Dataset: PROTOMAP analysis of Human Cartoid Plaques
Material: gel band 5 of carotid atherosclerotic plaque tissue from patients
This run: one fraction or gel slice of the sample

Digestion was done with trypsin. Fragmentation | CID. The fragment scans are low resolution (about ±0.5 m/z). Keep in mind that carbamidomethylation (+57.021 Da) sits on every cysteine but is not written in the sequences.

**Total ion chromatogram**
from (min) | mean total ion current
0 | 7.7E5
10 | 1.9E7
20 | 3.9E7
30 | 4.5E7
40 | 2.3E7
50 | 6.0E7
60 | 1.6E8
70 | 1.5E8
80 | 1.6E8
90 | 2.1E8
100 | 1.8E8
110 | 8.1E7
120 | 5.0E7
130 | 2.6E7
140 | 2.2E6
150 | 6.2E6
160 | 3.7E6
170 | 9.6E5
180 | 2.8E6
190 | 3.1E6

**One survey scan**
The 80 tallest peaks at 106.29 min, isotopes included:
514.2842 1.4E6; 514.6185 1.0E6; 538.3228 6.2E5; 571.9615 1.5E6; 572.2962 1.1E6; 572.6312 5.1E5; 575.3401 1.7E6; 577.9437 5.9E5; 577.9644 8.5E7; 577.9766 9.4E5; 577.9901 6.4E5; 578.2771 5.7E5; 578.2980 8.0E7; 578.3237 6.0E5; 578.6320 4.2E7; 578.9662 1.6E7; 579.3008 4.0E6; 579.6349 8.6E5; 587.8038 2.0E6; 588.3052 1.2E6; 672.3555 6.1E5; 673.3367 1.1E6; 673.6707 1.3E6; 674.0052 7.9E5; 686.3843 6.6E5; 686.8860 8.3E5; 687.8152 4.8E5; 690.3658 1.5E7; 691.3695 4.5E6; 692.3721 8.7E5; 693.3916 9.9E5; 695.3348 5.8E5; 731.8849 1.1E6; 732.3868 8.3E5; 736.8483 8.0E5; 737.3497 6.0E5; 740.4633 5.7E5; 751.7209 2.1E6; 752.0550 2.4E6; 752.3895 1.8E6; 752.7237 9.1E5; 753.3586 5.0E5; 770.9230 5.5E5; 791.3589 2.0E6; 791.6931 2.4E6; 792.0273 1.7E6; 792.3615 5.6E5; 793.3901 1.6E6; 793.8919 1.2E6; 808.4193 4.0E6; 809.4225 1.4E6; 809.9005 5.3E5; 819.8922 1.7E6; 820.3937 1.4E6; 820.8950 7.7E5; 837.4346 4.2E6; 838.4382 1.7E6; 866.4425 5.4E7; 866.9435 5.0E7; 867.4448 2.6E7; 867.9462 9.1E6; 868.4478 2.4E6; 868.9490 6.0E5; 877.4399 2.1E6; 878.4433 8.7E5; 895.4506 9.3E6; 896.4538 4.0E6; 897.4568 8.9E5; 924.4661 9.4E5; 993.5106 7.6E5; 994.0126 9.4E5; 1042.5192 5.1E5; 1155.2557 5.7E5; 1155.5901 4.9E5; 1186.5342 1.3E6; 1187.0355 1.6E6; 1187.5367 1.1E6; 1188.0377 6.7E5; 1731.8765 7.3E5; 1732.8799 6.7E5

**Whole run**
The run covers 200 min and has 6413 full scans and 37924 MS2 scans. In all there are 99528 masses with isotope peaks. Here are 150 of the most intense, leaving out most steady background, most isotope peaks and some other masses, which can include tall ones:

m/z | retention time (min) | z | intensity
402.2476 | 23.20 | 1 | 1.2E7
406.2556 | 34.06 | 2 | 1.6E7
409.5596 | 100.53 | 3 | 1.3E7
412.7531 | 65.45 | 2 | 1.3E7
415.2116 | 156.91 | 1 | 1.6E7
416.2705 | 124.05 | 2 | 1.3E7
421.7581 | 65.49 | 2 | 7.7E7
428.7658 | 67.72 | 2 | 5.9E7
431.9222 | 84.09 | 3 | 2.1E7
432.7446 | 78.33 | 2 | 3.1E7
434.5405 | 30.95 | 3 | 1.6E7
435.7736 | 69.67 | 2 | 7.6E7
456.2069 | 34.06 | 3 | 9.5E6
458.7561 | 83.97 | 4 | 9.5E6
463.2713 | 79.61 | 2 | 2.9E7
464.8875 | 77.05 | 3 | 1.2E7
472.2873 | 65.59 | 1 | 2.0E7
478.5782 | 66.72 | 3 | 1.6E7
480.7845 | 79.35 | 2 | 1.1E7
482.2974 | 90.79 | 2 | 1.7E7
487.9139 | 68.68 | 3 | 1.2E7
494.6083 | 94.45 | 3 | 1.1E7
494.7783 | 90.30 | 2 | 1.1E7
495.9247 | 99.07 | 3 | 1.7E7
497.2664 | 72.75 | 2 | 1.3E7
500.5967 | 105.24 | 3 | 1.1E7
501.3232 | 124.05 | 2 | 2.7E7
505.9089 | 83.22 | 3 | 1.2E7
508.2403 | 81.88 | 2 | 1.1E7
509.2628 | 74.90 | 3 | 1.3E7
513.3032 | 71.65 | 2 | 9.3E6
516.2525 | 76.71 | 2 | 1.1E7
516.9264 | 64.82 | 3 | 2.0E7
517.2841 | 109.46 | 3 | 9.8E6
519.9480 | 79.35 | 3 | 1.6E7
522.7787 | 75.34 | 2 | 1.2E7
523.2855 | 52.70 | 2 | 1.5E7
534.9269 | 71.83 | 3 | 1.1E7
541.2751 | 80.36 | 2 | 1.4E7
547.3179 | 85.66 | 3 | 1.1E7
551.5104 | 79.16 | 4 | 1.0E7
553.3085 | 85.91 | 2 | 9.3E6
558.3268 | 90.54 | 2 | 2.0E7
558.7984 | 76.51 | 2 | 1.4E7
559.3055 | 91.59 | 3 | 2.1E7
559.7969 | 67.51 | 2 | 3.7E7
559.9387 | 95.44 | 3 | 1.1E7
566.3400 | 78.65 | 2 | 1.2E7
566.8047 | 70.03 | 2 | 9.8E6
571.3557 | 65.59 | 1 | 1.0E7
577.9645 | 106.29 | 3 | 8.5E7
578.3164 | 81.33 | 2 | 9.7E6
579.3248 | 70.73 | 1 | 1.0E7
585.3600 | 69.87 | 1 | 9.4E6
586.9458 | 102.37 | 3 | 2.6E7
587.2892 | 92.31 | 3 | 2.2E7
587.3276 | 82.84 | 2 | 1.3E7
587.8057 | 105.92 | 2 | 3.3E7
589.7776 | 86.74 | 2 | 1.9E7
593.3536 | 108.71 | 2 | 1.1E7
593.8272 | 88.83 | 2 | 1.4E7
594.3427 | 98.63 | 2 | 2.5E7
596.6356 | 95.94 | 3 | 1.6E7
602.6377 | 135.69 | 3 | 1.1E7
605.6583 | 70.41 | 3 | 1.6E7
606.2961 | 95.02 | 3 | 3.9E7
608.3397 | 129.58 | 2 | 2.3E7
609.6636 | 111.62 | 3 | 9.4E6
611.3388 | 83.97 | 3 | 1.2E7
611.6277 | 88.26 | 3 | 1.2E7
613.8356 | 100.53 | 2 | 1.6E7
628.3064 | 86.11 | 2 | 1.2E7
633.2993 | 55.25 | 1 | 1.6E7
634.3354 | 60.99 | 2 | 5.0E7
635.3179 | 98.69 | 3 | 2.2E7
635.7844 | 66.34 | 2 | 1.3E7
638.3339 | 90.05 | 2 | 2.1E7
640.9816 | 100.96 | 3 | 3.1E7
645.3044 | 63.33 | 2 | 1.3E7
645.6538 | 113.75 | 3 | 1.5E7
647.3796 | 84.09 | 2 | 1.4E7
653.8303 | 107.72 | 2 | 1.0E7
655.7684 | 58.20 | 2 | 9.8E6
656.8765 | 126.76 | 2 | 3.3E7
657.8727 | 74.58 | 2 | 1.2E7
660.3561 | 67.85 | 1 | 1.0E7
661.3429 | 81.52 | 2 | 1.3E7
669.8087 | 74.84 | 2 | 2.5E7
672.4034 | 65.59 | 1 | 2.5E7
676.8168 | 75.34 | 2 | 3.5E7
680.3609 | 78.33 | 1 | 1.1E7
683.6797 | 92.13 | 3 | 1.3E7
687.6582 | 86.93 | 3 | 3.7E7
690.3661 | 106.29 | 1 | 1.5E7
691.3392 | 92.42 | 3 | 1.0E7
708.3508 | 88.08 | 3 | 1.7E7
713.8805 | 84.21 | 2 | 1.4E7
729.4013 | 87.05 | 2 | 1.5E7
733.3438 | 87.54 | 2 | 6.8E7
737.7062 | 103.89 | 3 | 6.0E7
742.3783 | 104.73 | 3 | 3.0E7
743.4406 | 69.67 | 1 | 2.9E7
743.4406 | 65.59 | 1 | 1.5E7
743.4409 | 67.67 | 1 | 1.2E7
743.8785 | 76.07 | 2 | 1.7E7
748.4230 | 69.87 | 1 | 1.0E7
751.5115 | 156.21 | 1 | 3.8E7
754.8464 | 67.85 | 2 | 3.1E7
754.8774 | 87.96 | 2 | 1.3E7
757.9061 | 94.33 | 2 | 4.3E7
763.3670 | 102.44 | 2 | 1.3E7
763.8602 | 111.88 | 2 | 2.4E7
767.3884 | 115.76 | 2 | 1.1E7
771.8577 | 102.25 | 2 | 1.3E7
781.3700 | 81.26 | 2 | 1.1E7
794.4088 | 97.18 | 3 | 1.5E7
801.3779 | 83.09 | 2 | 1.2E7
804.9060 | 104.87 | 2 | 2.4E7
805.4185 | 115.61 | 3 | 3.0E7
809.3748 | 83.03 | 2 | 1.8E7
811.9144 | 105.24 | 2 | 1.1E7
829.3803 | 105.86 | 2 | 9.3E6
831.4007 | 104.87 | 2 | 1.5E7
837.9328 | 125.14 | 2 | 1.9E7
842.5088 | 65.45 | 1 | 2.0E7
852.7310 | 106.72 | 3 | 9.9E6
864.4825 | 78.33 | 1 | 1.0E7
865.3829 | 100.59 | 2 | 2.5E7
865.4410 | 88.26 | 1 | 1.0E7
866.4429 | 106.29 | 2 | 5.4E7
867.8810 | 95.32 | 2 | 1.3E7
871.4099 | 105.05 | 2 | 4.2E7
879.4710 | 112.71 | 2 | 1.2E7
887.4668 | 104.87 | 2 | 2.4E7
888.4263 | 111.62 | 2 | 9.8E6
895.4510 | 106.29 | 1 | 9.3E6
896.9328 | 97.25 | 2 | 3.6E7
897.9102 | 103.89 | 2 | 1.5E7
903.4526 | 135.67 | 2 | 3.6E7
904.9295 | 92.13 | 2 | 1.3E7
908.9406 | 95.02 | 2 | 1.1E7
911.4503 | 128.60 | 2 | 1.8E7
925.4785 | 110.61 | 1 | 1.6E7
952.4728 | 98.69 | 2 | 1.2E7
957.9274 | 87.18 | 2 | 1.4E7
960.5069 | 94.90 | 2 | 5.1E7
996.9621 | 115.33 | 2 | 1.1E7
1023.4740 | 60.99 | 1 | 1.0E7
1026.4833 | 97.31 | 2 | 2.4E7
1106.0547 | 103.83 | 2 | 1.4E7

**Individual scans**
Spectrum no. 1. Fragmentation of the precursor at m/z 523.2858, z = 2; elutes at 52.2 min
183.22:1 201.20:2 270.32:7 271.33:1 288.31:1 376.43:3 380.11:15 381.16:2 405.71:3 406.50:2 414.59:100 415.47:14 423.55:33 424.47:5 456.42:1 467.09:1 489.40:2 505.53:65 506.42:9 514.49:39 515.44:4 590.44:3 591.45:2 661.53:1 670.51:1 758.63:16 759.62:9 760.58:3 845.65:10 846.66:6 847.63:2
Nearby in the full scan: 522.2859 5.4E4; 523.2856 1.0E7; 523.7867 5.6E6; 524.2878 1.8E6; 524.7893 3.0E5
Match: LSSPATLNSR
How sure: 99%
Annotated peaks: 376.43 y3 | 489.40 y4 | 590.44 y5 | 758.63 y7 | 380.11 y7^2+ | 845.65 y8 | 423.55 y8^2+ | 201.20 b2 | 288.31 b3 | 456.42 b5 | 670.51 b7 | 414.59 y8-H2O^2+ | 183.22 b2-H2O | 270.32 b3-H2O | 514.49 parent-H2O^2+ | 759.62 y7 iso1 | 846.66 y8 iso1

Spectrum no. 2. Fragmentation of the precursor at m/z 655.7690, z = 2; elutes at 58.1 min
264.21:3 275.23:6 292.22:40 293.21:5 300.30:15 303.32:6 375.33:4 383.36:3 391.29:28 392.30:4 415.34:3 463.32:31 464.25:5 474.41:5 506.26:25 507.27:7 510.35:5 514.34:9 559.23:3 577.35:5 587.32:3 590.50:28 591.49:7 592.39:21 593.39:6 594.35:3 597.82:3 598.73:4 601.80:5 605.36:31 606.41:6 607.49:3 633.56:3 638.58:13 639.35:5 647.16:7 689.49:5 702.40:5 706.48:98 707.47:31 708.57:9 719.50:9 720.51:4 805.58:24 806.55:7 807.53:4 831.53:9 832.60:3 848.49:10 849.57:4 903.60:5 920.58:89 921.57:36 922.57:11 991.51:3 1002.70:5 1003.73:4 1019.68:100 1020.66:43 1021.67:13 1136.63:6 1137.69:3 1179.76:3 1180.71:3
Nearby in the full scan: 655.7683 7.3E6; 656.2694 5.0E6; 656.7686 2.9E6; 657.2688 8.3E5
Match: MCVDVNECQR
How sure: 99%
Annotated peaks: 303.32 y2 | 463.32 y3 | 592.39 y4 | 706.48 y5 | 805.58 y6 | 920.58 y7 | 1019.68 y8 | 510.35 y8^2+ | 1179.76 y9 | 590.50 y9^2+ | 292.22 b2 | 391.29 b3 | 506.26 b4 | 605.36 b5 | 719.50 b6 | 848.49 b7 | 1136.63 b9 | 689.49 y5-NH3 | 903.60 y7-NH3 | 587.32 b5-H2O | 702.40 b6-NH3 | 831.53 b7-NH3 | 991.51 b8-NH3 | 264.21 a2 | 577.35 a5 | 392.30 b3 iso1 | 464.25 y3 iso1 | 507.27 b4 iso1 | 593.39 y4 iso1 | 606.41 b5 iso1 | 707.47 y5 iso1 | 720.51 b6 iso1 | 806.55 y6 iso1 | 832.60 b7-NH3 iso1 | 849.57 b7 iso1 | 921.57 y7 iso1 | 1020.66 y8 iso1 | 1137.69 b9 iso1

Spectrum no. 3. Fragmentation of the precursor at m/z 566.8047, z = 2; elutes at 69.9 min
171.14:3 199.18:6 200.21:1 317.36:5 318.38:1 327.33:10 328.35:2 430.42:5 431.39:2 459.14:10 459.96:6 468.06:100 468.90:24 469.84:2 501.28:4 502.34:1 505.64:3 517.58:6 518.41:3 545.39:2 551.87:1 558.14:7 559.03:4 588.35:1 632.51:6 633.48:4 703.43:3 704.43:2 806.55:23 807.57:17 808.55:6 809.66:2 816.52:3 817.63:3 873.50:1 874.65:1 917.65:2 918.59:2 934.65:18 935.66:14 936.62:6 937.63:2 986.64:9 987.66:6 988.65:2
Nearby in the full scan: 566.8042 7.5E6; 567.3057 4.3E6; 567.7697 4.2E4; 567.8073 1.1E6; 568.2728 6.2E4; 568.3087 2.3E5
Match: WENKDSLIK
How sure: 85%
Could also be: anything else [15%]
Annotated peaks: 703.43 y6 | 430.42 b3 | 986.64 b8 | 431.39 b3 iso1 | 987.66 b8 iso1

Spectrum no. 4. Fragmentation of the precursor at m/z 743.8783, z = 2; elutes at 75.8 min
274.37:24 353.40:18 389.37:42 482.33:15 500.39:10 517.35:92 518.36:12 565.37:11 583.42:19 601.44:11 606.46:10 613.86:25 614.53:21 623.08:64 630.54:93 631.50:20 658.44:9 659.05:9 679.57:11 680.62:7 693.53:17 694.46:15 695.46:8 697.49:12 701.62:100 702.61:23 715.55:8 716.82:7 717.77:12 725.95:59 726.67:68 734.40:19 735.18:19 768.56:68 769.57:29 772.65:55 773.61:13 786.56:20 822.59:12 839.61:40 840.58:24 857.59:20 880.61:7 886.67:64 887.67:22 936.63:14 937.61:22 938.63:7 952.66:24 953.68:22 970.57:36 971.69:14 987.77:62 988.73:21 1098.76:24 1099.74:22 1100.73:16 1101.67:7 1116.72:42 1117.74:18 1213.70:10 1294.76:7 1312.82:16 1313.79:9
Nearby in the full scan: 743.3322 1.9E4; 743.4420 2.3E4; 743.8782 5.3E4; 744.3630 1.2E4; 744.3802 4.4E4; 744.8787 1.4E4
Match: ELQETNAALQDVR
How sure: 99%
Annotated peaks: 274.37 y2 | 389.37 y3 | 517.35 y4 | 630.54 y5 | 701.62 y6 | 772.65 y7 | 886.67 y8 | 987.77 y9 | 1116.72 y10 | 623.08 y11^2+ | 679.57 y12^2+ | 500.39 b4 | 601.44 b5 | 715.55 b6 | 786.56 b7 | 857.59 b8 | 970.57 b9 | 1098.76 b10 | 1213.70 b11 | 1312.82 b12 | 353.40 b3-H2O | 482.33 b4-H2O | 583.42 b5-H2O | 697.49 b6-H2O | 768.56 b7-H2O | 839.61 b8-H2O | 952.66 b9-H2O | 1294.76 b12-H2O | 518.36 y4 iso1 | 631.50 y5 iso1 | 702.61 y6 iso1 | 769.57 b7-H2O iso1 | 773.61 y7 iso1 | 887.67 y8 iso1 | 971.69 b9 iso1 | 988.73 y9 iso1 | 1117.74 y10 iso1 | 1313.79 b12 iso1

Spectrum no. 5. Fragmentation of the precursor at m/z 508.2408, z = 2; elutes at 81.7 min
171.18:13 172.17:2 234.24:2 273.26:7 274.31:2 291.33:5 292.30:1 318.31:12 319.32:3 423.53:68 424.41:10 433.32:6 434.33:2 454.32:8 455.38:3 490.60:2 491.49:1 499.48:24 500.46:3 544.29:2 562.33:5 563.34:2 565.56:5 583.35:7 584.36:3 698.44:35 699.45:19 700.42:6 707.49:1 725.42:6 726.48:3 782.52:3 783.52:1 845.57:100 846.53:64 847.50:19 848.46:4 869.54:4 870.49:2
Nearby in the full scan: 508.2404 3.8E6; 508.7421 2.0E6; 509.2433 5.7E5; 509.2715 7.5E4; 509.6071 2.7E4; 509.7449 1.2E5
Match: GLFDEYGSK
How sure: 99%
Annotated peaks: 234.24 y2 | 291.33 y3 | 454.32 y4 | 583.35 y5 | 698.44 y6 | 845.57 y7 | 423.53 y7^2+ | 171.18 b2 | 318.31 b3 | 433.32 b4 | 562.33 b5 | 725.42 b6 | 782.52 b7 | 869.54 b8 | 273.26 y3-H2O | 707.49 b6-H2O | 499.48 parent-H2O^2+ | 434.33 b4 iso1 | 455.38 y4 iso1 | 563.34 b5 iso1 | 584.36 y5 iso1 | 699.45 y6 iso1 | 726.48 b6 iso1 | 783.52 b7 iso1 | 846.53 y7 iso1 | 870.49 b8 iso1

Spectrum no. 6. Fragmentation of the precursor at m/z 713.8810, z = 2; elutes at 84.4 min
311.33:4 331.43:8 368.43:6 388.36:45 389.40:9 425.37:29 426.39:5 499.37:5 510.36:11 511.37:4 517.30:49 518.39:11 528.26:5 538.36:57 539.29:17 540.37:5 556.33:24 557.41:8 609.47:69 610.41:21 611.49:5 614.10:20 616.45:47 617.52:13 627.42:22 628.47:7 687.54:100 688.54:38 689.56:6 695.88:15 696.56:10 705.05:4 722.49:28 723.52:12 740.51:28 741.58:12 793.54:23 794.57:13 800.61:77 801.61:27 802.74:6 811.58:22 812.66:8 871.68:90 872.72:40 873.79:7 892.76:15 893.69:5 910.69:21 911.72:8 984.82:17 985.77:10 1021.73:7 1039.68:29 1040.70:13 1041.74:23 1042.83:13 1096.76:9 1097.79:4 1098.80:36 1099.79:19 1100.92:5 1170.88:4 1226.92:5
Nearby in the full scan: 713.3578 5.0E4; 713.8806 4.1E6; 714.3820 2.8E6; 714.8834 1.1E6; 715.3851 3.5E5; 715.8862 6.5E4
Match: EAGAGGLAIAVEGPSK
How sure: 99%
Annotated peaks: 331.43 y3 | 388.36 y4 | 517.30 y5 | 616.45 y6 | 687.54 y7 | 800.61 y8 | 871.68 y9 | 984.82 y10 | 1041.74 y11 | 1098.80 y12 | 1226.92 y14 | 614.10 y14^2+ | 556.33 b7 | 627.42 b8 | 740.51 b9 | 811.58 b10 | 910.69 b11 | 1039.68 b12 | 1096.76 b13 | 499.37 y5-H2O | 311.33 b4-H2O | 368.43 b5-H2O | 425.37 b6-H2O | 538.36 b7-H2O | 609.47 b8-H2O | 722.49 b9-H2O | 793.54 b10-H2O | 1021.73 b12-H2O | 528.26 a7 | 705.05 parent-H2O^2+ | 389.40 y4 iso1 | 426.39 b6-H2O iso1 | 518.39 y5 iso1 | 539.29 b7-H2O iso1 | 557.41 b7 iso1 | 610.41 b8-H2O iso1 | 617.52 y6 iso1 | 628.47 b8 iso1 | 688.54 y7 iso1 | 723.52 b9-H2O iso1 | 741.58 b9 iso1 | 794.57 b10-H2O iso1 | 801.61 y8 iso1 | 812.66 b10 iso1 | 872.72 y9 iso1 | 911.72 b11 iso1 | 985.77 y10 iso1 | 1040.70 b12 iso1 | 1042.83 y11 iso1 | 1097.79 b13 iso1 | 1099.79 y12 iso1

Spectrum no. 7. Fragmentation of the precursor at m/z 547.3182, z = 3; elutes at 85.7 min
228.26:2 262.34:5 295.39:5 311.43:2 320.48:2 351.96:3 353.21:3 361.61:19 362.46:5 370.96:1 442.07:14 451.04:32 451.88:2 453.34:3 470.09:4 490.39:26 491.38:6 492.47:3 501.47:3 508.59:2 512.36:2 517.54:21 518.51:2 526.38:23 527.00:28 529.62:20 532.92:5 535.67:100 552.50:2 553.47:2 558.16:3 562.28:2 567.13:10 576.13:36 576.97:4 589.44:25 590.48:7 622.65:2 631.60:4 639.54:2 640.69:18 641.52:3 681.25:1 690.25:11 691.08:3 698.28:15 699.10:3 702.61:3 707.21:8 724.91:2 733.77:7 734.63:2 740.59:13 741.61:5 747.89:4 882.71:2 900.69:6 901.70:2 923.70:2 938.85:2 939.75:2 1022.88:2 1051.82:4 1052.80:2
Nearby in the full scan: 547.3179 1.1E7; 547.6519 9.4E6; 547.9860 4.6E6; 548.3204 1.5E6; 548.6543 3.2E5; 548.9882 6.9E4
Match: KVPQVSTPTLVEVSR
How sure: 99%
Annotated peaks: 262.34 y2 | 490.39 y4 | 589.44 y5 | 295.39 y5^2+ | 702.61 y6 | 351.96 y6^2+ | 900.69 y8 | 451.04 y8^2+ | 501.47 y9^2+ | 707.21 y13^2+ | 228.26 b2 | 453.34 b4 | 552.50 b5 | 639.54 b6 | 320.48 b6^2+ | 740.59 b7 | 470.09 b9^2+ | 1051.82 b10 | 526.38 b10^2+ | 576.13 b11^2+ | 640.69 b12^2+ | 690.25 b13^2+ | 733.77 b14^2+ | 442.07 y8-H2O^2+ | 517.54 b10-H2O^2+ | 567.13 b11-H2O^2+ | 491.38 y4 iso1 | 590.48 y5 iso1 | 741.61 b7 iso1 | 901.70 y8 iso1 | 1052.80 b10 iso1

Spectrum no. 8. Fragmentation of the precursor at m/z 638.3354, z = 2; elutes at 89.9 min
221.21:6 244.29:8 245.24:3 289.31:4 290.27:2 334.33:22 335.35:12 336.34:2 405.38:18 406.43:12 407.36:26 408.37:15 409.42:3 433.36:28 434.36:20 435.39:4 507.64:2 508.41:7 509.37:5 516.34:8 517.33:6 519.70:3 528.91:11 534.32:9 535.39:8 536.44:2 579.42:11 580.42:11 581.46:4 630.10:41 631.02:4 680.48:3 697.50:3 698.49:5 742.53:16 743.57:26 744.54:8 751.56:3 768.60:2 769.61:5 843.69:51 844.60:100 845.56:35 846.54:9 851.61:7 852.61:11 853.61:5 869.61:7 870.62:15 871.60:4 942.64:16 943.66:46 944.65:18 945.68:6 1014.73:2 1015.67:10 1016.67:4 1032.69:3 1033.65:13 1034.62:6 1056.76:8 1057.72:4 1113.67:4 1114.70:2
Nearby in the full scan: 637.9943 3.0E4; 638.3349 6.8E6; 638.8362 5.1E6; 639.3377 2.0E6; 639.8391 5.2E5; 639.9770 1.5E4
Match: YGLVTYATYPK
How sure: 99%
Annotated peaks: 244.29 y2 | 407.36 y3 | 508.41 y4 | 579.42 y5 | 742.53 y6 | 843.69 y7 | 942.64 y8 | 221.21 b2 | 334.33 b3 | 433.36 b4 | 534.32 b5 | 697.50 b6 | 768.60 b7 | 869.61 b8 | 1032.69 b9 | 516.34 b5-H2O | 851.61 b8-H2O | 1014.73 b9-H2O | 405.38 a4

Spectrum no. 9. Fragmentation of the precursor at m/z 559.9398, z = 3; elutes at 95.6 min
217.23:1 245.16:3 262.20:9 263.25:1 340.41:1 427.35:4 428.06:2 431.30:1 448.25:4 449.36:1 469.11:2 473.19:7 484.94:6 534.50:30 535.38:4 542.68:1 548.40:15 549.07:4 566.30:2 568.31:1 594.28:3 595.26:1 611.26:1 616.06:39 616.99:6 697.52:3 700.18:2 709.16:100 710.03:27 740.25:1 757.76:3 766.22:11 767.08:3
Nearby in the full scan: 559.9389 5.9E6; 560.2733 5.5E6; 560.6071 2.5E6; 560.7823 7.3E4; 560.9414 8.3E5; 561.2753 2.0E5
Match: FNWYVDGVEVHNAK
How sure: 99%
Annotated peaks: 469.11 y4 | 697.52 y6 | 427.35 y8^2+ | 484.94 y9^2+ | 534.50 y10^2+ | 616.06 y11^2+ | 709.16 y12^2+ | 473.19 y12^3+ | 262.20 b2 | 448.25 b3 | 245.16 b2-NH3 | 594.28 b4-NH3 | 766.22 y13^2+ or b13^2+ | 449.36 b3 iso1 | 595.26 b4-NH3 iso1

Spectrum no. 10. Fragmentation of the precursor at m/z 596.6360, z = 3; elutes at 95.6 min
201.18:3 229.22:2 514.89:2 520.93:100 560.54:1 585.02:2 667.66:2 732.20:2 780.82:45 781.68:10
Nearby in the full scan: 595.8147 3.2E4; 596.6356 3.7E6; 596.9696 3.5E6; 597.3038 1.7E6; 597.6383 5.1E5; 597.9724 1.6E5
Match: DLPETLNELHLDHNK
How sure: 90%
Annotated peaks: 732.20 y12^2+ | 780.82 y13^2+ | 520.93 y13^3+ | 229.22 b2 | 201.18 a2

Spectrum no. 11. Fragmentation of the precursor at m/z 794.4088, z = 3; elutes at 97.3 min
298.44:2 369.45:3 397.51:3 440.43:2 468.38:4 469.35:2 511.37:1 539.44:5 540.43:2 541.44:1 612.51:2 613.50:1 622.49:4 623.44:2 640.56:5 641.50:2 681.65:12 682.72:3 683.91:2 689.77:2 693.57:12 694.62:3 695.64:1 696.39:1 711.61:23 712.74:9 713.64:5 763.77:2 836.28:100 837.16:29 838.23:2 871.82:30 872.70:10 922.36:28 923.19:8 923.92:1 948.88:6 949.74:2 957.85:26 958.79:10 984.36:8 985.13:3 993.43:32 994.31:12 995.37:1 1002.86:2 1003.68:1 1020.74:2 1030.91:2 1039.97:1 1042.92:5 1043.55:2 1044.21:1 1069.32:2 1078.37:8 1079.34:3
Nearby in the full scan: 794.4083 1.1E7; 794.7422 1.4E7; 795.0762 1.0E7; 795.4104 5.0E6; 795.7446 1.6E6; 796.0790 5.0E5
Match: LLAVAATAPPDAPNREEVFDER
How sure: 99%
Annotated peaks: 681.65 y11^2+ | 836.28 y14^2+ | 871.82 y15^2+ | 922.36 y16^2+ | 957.85 y17^2+ | 993.43 y18^2+ | 1042.92 y19^2+ | 1078.37 y20^2+ | 397.51 b4 | 468.38 b5 | 539.44 b6 | 640.56 b7 | 711.61 b8 | 622.49 b7-H2O | 693.57 b8-H2O | 440.43 a5 | 469.35 b5 iso1 | 540.43 b6 iso1 | 623.44 b7-H2O iso1 | 641.50 b7 iso1 | 694.62 b8-H2O iso1 | 712.74 b8 iso1

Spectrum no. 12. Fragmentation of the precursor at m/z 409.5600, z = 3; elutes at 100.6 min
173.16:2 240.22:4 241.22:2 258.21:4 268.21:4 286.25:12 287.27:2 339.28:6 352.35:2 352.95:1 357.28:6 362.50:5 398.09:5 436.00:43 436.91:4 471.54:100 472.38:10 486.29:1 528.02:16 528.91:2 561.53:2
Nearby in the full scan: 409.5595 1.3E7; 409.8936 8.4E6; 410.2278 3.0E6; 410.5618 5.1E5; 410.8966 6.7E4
Match: DGLAFNALIHR
How sure: 90%
Annotated peaks: 362.50 y6^2+ | 436.00 y7^2+ | 471.54 y8^2+ | 528.02 y9^2+ | 352.35 y9^3+ | 173.16 b2 | 286.25 b3 | 357.28 b4 | 268.21 b3-H2O | 339.28 b4-H2O | 258.21 a3

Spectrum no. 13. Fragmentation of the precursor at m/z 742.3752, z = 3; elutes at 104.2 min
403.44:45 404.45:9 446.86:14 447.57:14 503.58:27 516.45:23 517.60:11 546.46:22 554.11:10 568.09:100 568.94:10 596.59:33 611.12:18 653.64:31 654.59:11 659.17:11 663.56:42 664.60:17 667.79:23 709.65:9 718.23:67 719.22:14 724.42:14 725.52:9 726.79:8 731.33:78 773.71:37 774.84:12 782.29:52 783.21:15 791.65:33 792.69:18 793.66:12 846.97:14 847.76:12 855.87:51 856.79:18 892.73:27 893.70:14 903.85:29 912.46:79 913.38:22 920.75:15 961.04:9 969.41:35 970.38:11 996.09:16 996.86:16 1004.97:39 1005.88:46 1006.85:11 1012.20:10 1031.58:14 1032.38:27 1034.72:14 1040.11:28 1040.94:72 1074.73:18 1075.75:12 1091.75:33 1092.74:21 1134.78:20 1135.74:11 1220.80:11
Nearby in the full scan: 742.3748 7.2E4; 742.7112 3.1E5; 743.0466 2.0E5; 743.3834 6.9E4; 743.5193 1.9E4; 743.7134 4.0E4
Match: LGEHNIEVLEGNEQFINAAK
How sure: 90%
Annotated peaks: 403.44 y4 | 516.45 y5 | 663.56 y6 | 791.65 y7 | 920.75 y8 | 1034.72 y9 | 1091.75 y10 | 546.46 y10^2+ | 1220.80 y11 | 611.12 y11^2+ | 667.79 y12^2+ | 892.73 b8 | 503.58 b9^2+ | 1134.78 b10 | 568.09 b10^2+ | 596.59 b11^2+ | 653.64 b12^2+ | 718.23 b13^2+ | 782.29 b14^2+ | 855.87 b15^2+ | 969.41 b17^2+ | 1004.97 b18^2+ | 1040.11 b19^2+ | 1074.73 y10-NH3 | 404.45 y4 iso1 | 517.60 y5 iso1 | 792.69 y7 iso1 | 893.70 b8 iso1 | 1075.75 y10-NH3 iso1 | 1092.74 y10 iso1 | 1135.74 b10 iso1

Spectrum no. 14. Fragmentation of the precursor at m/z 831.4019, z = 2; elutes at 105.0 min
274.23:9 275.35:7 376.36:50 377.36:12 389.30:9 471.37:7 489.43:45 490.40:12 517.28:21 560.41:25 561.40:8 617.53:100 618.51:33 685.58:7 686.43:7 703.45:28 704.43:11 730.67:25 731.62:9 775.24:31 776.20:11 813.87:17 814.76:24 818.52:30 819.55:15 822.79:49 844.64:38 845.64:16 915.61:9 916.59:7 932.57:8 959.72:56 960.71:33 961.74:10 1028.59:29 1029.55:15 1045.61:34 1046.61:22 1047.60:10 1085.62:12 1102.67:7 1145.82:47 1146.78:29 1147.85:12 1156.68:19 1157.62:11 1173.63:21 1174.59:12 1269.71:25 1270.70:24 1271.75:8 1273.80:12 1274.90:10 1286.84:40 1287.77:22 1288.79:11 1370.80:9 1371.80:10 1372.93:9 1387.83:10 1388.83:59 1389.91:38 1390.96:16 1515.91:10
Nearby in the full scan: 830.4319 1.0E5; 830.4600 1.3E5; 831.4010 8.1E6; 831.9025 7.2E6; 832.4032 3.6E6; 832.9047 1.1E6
Match: ICDQWDNLGALTQK
How sure: 99%
Annotated peaks: 275.35 y2 | 376.36 y3 | 489.43 y4 | 560.41 y5 | 617.53 y6 | 730.67 y7 | 844.64 y8 | 959.72 y9 | 1145.82 y10 | 1273.80 y11 | 1388.83 y12 | 775.24 y13^2+ | 274.23 b2 | 389.30 b3 | 517.28 b4 | 703.45 b5 | 818.52 b6 | 932.57 b7 | 1045.61 b8 | 1102.67 b9 | 1173.63 b10 | 1286.84 b11 | 1387.83 b12 | 1515.91 b13 | 1371.80 y12-NH3 | 685.58 b5-H2O | 686.43 b5-NH3 | 1028.59 b8-NH3 | 1085.62 b9-NH3 | 1156.68 b10-NH3 | 1269.71 b11-NH3 | 1370.80 b12-NH3 or y12-H2O | 822.79 parent-H2O^2+ | 377.36 y3 iso1 | 490.40 y4 iso1 | 561.40 y5 iso1 | 618.51 y6 iso1 | 704.43 b5 iso1 | 731.62 y7 iso1 | 819.55 b6 iso1 | 845.64 y8 iso1 | 960.71 y9 iso1 | 1029.55 b8-NH3 iso1 | 1046.61 b8 iso1 | 1146.78 y10 iso1 | 1157.62 b10-NH3 iso1 | 1174.59 b10 iso1 | 1270.70 b11-NH3 iso1 | 1274.90 y11 iso1 | 1287.77 b11 iso1 | 1372.93 y12-NH3 iso1 | 1389.91 y12 iso1

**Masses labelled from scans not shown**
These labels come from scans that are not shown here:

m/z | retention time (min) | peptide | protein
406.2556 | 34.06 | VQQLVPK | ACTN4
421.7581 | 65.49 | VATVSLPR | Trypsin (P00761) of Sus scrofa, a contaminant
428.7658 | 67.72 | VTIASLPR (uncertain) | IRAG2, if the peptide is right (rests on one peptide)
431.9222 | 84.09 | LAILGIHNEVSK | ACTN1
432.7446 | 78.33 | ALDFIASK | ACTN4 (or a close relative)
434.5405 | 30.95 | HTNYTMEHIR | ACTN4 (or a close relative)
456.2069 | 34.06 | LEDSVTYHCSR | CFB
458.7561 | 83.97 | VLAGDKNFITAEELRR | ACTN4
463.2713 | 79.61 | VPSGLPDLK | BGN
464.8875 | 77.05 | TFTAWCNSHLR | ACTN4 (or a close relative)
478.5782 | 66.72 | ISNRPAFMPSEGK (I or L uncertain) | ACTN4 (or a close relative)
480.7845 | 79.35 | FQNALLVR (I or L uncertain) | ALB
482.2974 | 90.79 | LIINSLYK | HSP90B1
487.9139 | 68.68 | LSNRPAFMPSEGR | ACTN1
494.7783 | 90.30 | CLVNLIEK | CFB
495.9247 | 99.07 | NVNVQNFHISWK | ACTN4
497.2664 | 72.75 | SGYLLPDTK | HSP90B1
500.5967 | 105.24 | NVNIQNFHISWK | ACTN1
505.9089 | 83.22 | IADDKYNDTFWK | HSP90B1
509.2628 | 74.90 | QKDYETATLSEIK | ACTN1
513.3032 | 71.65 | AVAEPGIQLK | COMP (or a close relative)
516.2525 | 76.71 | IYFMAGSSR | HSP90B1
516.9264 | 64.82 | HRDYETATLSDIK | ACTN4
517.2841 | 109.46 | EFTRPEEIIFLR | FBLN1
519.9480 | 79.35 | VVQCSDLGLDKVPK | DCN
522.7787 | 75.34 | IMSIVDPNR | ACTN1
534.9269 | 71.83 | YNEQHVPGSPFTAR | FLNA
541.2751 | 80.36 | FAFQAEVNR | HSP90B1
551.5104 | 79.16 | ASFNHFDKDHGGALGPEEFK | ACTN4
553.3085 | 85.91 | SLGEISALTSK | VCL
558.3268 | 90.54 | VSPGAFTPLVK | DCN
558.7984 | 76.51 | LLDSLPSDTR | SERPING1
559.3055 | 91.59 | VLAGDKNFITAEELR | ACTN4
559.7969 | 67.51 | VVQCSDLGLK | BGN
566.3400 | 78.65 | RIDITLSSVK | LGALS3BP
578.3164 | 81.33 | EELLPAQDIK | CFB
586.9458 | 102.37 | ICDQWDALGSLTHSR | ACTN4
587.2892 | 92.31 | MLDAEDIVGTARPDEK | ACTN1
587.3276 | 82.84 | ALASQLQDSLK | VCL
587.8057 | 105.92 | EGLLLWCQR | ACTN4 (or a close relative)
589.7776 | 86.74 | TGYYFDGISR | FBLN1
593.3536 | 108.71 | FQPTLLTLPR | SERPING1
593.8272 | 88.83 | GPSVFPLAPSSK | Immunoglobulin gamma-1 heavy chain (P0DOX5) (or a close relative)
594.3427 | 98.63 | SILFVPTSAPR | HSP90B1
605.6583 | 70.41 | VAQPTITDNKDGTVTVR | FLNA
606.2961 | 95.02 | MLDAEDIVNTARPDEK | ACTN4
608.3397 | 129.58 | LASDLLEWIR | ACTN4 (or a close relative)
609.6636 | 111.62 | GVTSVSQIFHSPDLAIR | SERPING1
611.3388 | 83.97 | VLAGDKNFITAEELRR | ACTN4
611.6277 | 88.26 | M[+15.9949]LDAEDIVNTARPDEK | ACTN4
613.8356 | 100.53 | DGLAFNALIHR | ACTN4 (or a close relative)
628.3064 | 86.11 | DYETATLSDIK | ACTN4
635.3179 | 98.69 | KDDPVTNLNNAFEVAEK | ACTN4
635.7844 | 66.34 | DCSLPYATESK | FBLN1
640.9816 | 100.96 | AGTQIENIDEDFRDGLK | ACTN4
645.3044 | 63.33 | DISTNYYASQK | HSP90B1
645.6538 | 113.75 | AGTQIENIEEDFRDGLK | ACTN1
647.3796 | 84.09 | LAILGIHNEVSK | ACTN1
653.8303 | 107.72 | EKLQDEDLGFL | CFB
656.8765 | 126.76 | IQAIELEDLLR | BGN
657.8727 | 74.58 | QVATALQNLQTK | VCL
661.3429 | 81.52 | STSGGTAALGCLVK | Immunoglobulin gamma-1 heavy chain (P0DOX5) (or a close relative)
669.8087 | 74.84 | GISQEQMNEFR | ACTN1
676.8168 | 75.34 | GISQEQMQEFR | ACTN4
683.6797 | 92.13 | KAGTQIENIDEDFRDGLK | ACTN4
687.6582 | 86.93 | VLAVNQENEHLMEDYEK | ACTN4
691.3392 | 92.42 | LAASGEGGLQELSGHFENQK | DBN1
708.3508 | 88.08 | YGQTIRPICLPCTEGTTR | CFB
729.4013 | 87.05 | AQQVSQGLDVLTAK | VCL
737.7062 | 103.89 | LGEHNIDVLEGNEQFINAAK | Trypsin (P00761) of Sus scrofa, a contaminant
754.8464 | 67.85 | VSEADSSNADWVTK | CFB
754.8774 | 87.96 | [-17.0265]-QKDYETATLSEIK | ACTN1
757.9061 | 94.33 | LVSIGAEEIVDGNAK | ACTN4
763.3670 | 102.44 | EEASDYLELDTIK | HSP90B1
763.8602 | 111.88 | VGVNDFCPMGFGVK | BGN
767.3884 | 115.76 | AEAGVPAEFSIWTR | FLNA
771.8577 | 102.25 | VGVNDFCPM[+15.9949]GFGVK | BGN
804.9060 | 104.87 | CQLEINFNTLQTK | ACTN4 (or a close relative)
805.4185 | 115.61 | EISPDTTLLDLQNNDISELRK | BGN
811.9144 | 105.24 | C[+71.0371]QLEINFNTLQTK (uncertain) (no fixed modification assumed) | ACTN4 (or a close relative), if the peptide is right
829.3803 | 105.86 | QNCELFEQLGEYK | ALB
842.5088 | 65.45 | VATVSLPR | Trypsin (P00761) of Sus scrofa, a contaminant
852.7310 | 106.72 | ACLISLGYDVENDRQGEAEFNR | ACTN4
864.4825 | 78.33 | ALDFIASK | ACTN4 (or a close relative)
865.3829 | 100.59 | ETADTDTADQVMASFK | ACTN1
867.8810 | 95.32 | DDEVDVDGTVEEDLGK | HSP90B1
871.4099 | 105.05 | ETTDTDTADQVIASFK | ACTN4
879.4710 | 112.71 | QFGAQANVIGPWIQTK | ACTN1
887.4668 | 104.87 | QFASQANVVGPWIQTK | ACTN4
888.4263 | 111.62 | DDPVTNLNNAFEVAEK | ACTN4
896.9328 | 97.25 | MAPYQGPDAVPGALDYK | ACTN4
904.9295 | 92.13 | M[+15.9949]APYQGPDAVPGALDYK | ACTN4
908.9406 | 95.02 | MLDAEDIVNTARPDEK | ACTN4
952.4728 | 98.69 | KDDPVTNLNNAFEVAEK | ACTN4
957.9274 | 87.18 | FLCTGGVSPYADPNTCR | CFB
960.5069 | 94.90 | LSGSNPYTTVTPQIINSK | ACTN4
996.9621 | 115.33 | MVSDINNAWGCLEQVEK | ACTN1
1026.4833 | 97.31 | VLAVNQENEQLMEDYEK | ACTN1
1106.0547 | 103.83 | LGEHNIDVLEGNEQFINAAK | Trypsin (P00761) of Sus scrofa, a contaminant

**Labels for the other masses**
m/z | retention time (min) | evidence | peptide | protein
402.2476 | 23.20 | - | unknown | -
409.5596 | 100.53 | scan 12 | DGLAFNALIHR | ACTN4 (or a close relative)
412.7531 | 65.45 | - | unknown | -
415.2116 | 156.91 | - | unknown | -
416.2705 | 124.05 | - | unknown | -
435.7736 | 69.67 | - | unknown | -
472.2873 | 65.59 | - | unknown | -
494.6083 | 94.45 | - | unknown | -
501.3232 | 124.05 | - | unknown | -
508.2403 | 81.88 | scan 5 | GLFDEYGSK | HSP90B1 (or a close relative)
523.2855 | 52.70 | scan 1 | LSSPATLNSR | Trypsin (P00761) of Sus scrofa, a contaminant
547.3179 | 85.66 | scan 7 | KVPQVSTPTLVEVSR | ALB
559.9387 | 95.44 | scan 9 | FNWYVDGVEVHNAK | Immunoglobulin gamma-1 heavy chain (P0DOX5) (or a close relative)
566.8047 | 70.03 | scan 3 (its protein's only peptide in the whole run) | WENKDSLIK | RASGRP1 (rests on one peptide)
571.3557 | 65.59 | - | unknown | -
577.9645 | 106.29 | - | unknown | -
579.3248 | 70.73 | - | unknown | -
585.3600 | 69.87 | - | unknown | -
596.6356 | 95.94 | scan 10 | DLPETLNELHLDHNK | BGN
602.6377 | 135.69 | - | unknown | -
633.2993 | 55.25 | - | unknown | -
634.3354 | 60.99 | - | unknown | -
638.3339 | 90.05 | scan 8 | YGLVTYATYPK | CFB
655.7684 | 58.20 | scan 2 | MCVDVNECQR | FBLN1
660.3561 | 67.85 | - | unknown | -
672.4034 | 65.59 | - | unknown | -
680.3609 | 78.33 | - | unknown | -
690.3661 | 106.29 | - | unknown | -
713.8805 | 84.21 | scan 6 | EAGAGGLAIAVEGPSK | FLNA
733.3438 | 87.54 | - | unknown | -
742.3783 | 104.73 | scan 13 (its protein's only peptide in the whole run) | LGEHNIEVLEGNEQFINAAK | PRSS1 (or a close relative) (rests on one peptide)
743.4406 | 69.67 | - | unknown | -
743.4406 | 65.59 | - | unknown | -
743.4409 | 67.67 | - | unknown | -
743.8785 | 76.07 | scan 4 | ELQETNAALQDVR | COMP
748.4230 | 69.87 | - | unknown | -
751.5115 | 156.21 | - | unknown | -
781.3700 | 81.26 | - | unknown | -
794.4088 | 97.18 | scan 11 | LLAVAATAPPDAPNREEVFDER | VCL
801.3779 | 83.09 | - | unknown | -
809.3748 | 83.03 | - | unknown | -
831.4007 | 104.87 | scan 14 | ICDQWDNLGALTQK | ACTN1
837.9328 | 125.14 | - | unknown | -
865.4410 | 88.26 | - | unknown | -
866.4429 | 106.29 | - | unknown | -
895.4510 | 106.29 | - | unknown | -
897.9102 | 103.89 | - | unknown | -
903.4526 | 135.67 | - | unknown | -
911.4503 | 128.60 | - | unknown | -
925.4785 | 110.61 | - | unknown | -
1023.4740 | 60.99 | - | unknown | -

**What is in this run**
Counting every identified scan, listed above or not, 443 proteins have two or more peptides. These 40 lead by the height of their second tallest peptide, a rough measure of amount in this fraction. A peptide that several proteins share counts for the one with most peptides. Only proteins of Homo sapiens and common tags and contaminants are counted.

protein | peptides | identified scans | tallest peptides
Alpha-actinin-4 (ACTN4, O43707) | 128 | 1078 | 7.0E7 6.7E7 5.1E7
Trypsin (P00761, Sus scrofa), a common contaminant | 18 | 129 | 7.7E7 6.0E7 1.5E7
Biglycan (BGN, P21810) | 40 | 319 | 3.7E7 3.3E7 3.0E7
Endoplasmin (HSP90B1, P14625) | 70 | 524 | 4.2E7 2.5E7 1.9E7
Alpha-actinin-1 (ACTN1, P12814) | 71 | 421 | 2.5E7 2.5E7 2.4E7
Complement factor B (CFB, P00751) | 43 | 259 | 3.1E7 2.1E7 1.7E7
Decorin (DCN, P07585) | 20 | 111 | 2.0E7 1.6E7 9.2E6
Vinculin (VCL, P18206) | 77 | 350 | 1.5E7 1.5E7 1.3E7
Filamin-A (FLNA, P21333) | 114 | 394 | 1.6E7 1.4E7 1.1E7
Fibulin-1 (FBLN1, P23142) | 34 | 212 | 1.9E7 1.3E7 9.8E6
Immunoglobulin gamma-1 heavy chain (P0DOX5) | 16 | 108 | 1.4E7 1.3E7 1.1E7
Albumin (ALB, P02768) | 46 | 327 | 2.0E7 1.1E7 1.1E7
Plasma protease C1 inhibitor (SERPING1, P05155) | 23 | 115 | 1.4E7 1.1E7 9.4E6
Cartilage oligomeric matrix protein (COMP, P49747) | 37 | 238 | 1.7E7 9.3E6 8.6E6
Galectin-3-binding protein (LGALS3BP, Q08380) | 21 | 93 | 1.2E7 8.4E6 7.7E6
Drebrin (DBN1, Q16643) | 25 | 91 | 1.0E7 6.8E6 3.7E6
Major vault protein (MVP, Q14764) | 53 | 239 | 7.5E6 6.2E6 5.1E6
Keratin, type II cytoskeletal 1 (KRT1, P04264), a common contaminant | 38 | 201 | 1.2E7 5.8E6 4.9E6
Versican core protein (VCAN, P13611) | 19 | 54 | 7.8E6 5.5E6 4.1E6
Plasminogen (PLG, P00747) | 52 | 213 | 6.5E6 5.4E6 5.2E6
Immunoglobulin lambda-1 light chain (P0DOX8) (or a close relative) | 5 | 55 | 8.0E6 5.2E6 3.8E5
Fibronectin (FN1, P02751) | 60 | 200 | 6.0E6 4.7E6 4.4E6
Lumican (LUM, P51884) | 13 | 48 | 4.7E6 4.7E6 4.6E6
Immunoglobulin heavy constant alpha 1 (IGHA1, P01876) | 10 | 48 | 6.3E6 4.4E6 3.1E6
Tenascin (TNC, P24821) | 63 | 180 | 4.4E6 4.3E6 2.9E6
Immunoglobulin kappa constant (IGKC, P01834) | 8 | 74 | 6.3E6 4.2E6 2.0E6
Caldesmon (CALD1, Q05682) | 37 | 123 | 4.2E6 4.1E6 3.6E6
Vitronectin (VTN, P04004) | 10 | 37 | 4.1E6 3.9E6 3.5E6
Clusterin (CLU, P10909) | 13 | 44 | 4.3E6 3.8E6 2.0E6
Actin, cytoplasmic 2 (ACTG1, P63261) | 16 | 54 | 4.7E6 3.7E6 3.5E6
Fibrinogen gamma chain (FGG, P02679) | 22 | 62 | 4.1E6 3.5E6 2.9E6
Complement C2 (C2, P06681) | 26 | 106 | 4.2E6 3.4E6 3.0E6
Collagen alpha-3(VI) chain (COL6A3, P12111) | 85 | 244 | 3.4E6 3.3E6 3.2E6
Complement component C7 (C7, P10643) | 40 | 118 | 4.8E6 3.3E6 3.2E6
Nidogen-1 (NID1, P14543) | 32 | 99 | 3.8E6 3.1E6 2.8E6
Talin-1 (TLN1, Q9Y490) | 82 | 273 | 5.0E6 2.8E6 2.5E6
Keratin, type I cytoskeletal 10 (KRT10, P13645), a common contaminant | 30 | 98 | 4.7E6 2.8E6 2.3E6
Gelsolin (GSN, P06396) | 23 | 67 | 2.9E6 2.7E6 2.0E6
Transitional endoplasmic reticulum ATPase (VCP, P55072) | 36 | 92 | 3.1E6 2.6E6 2.4E6
Neuroblast differentiation-associated protein AHNAK (AHNAK, Q09666) | 175 | 345 | 3.7E6 2.5E6 2.4E6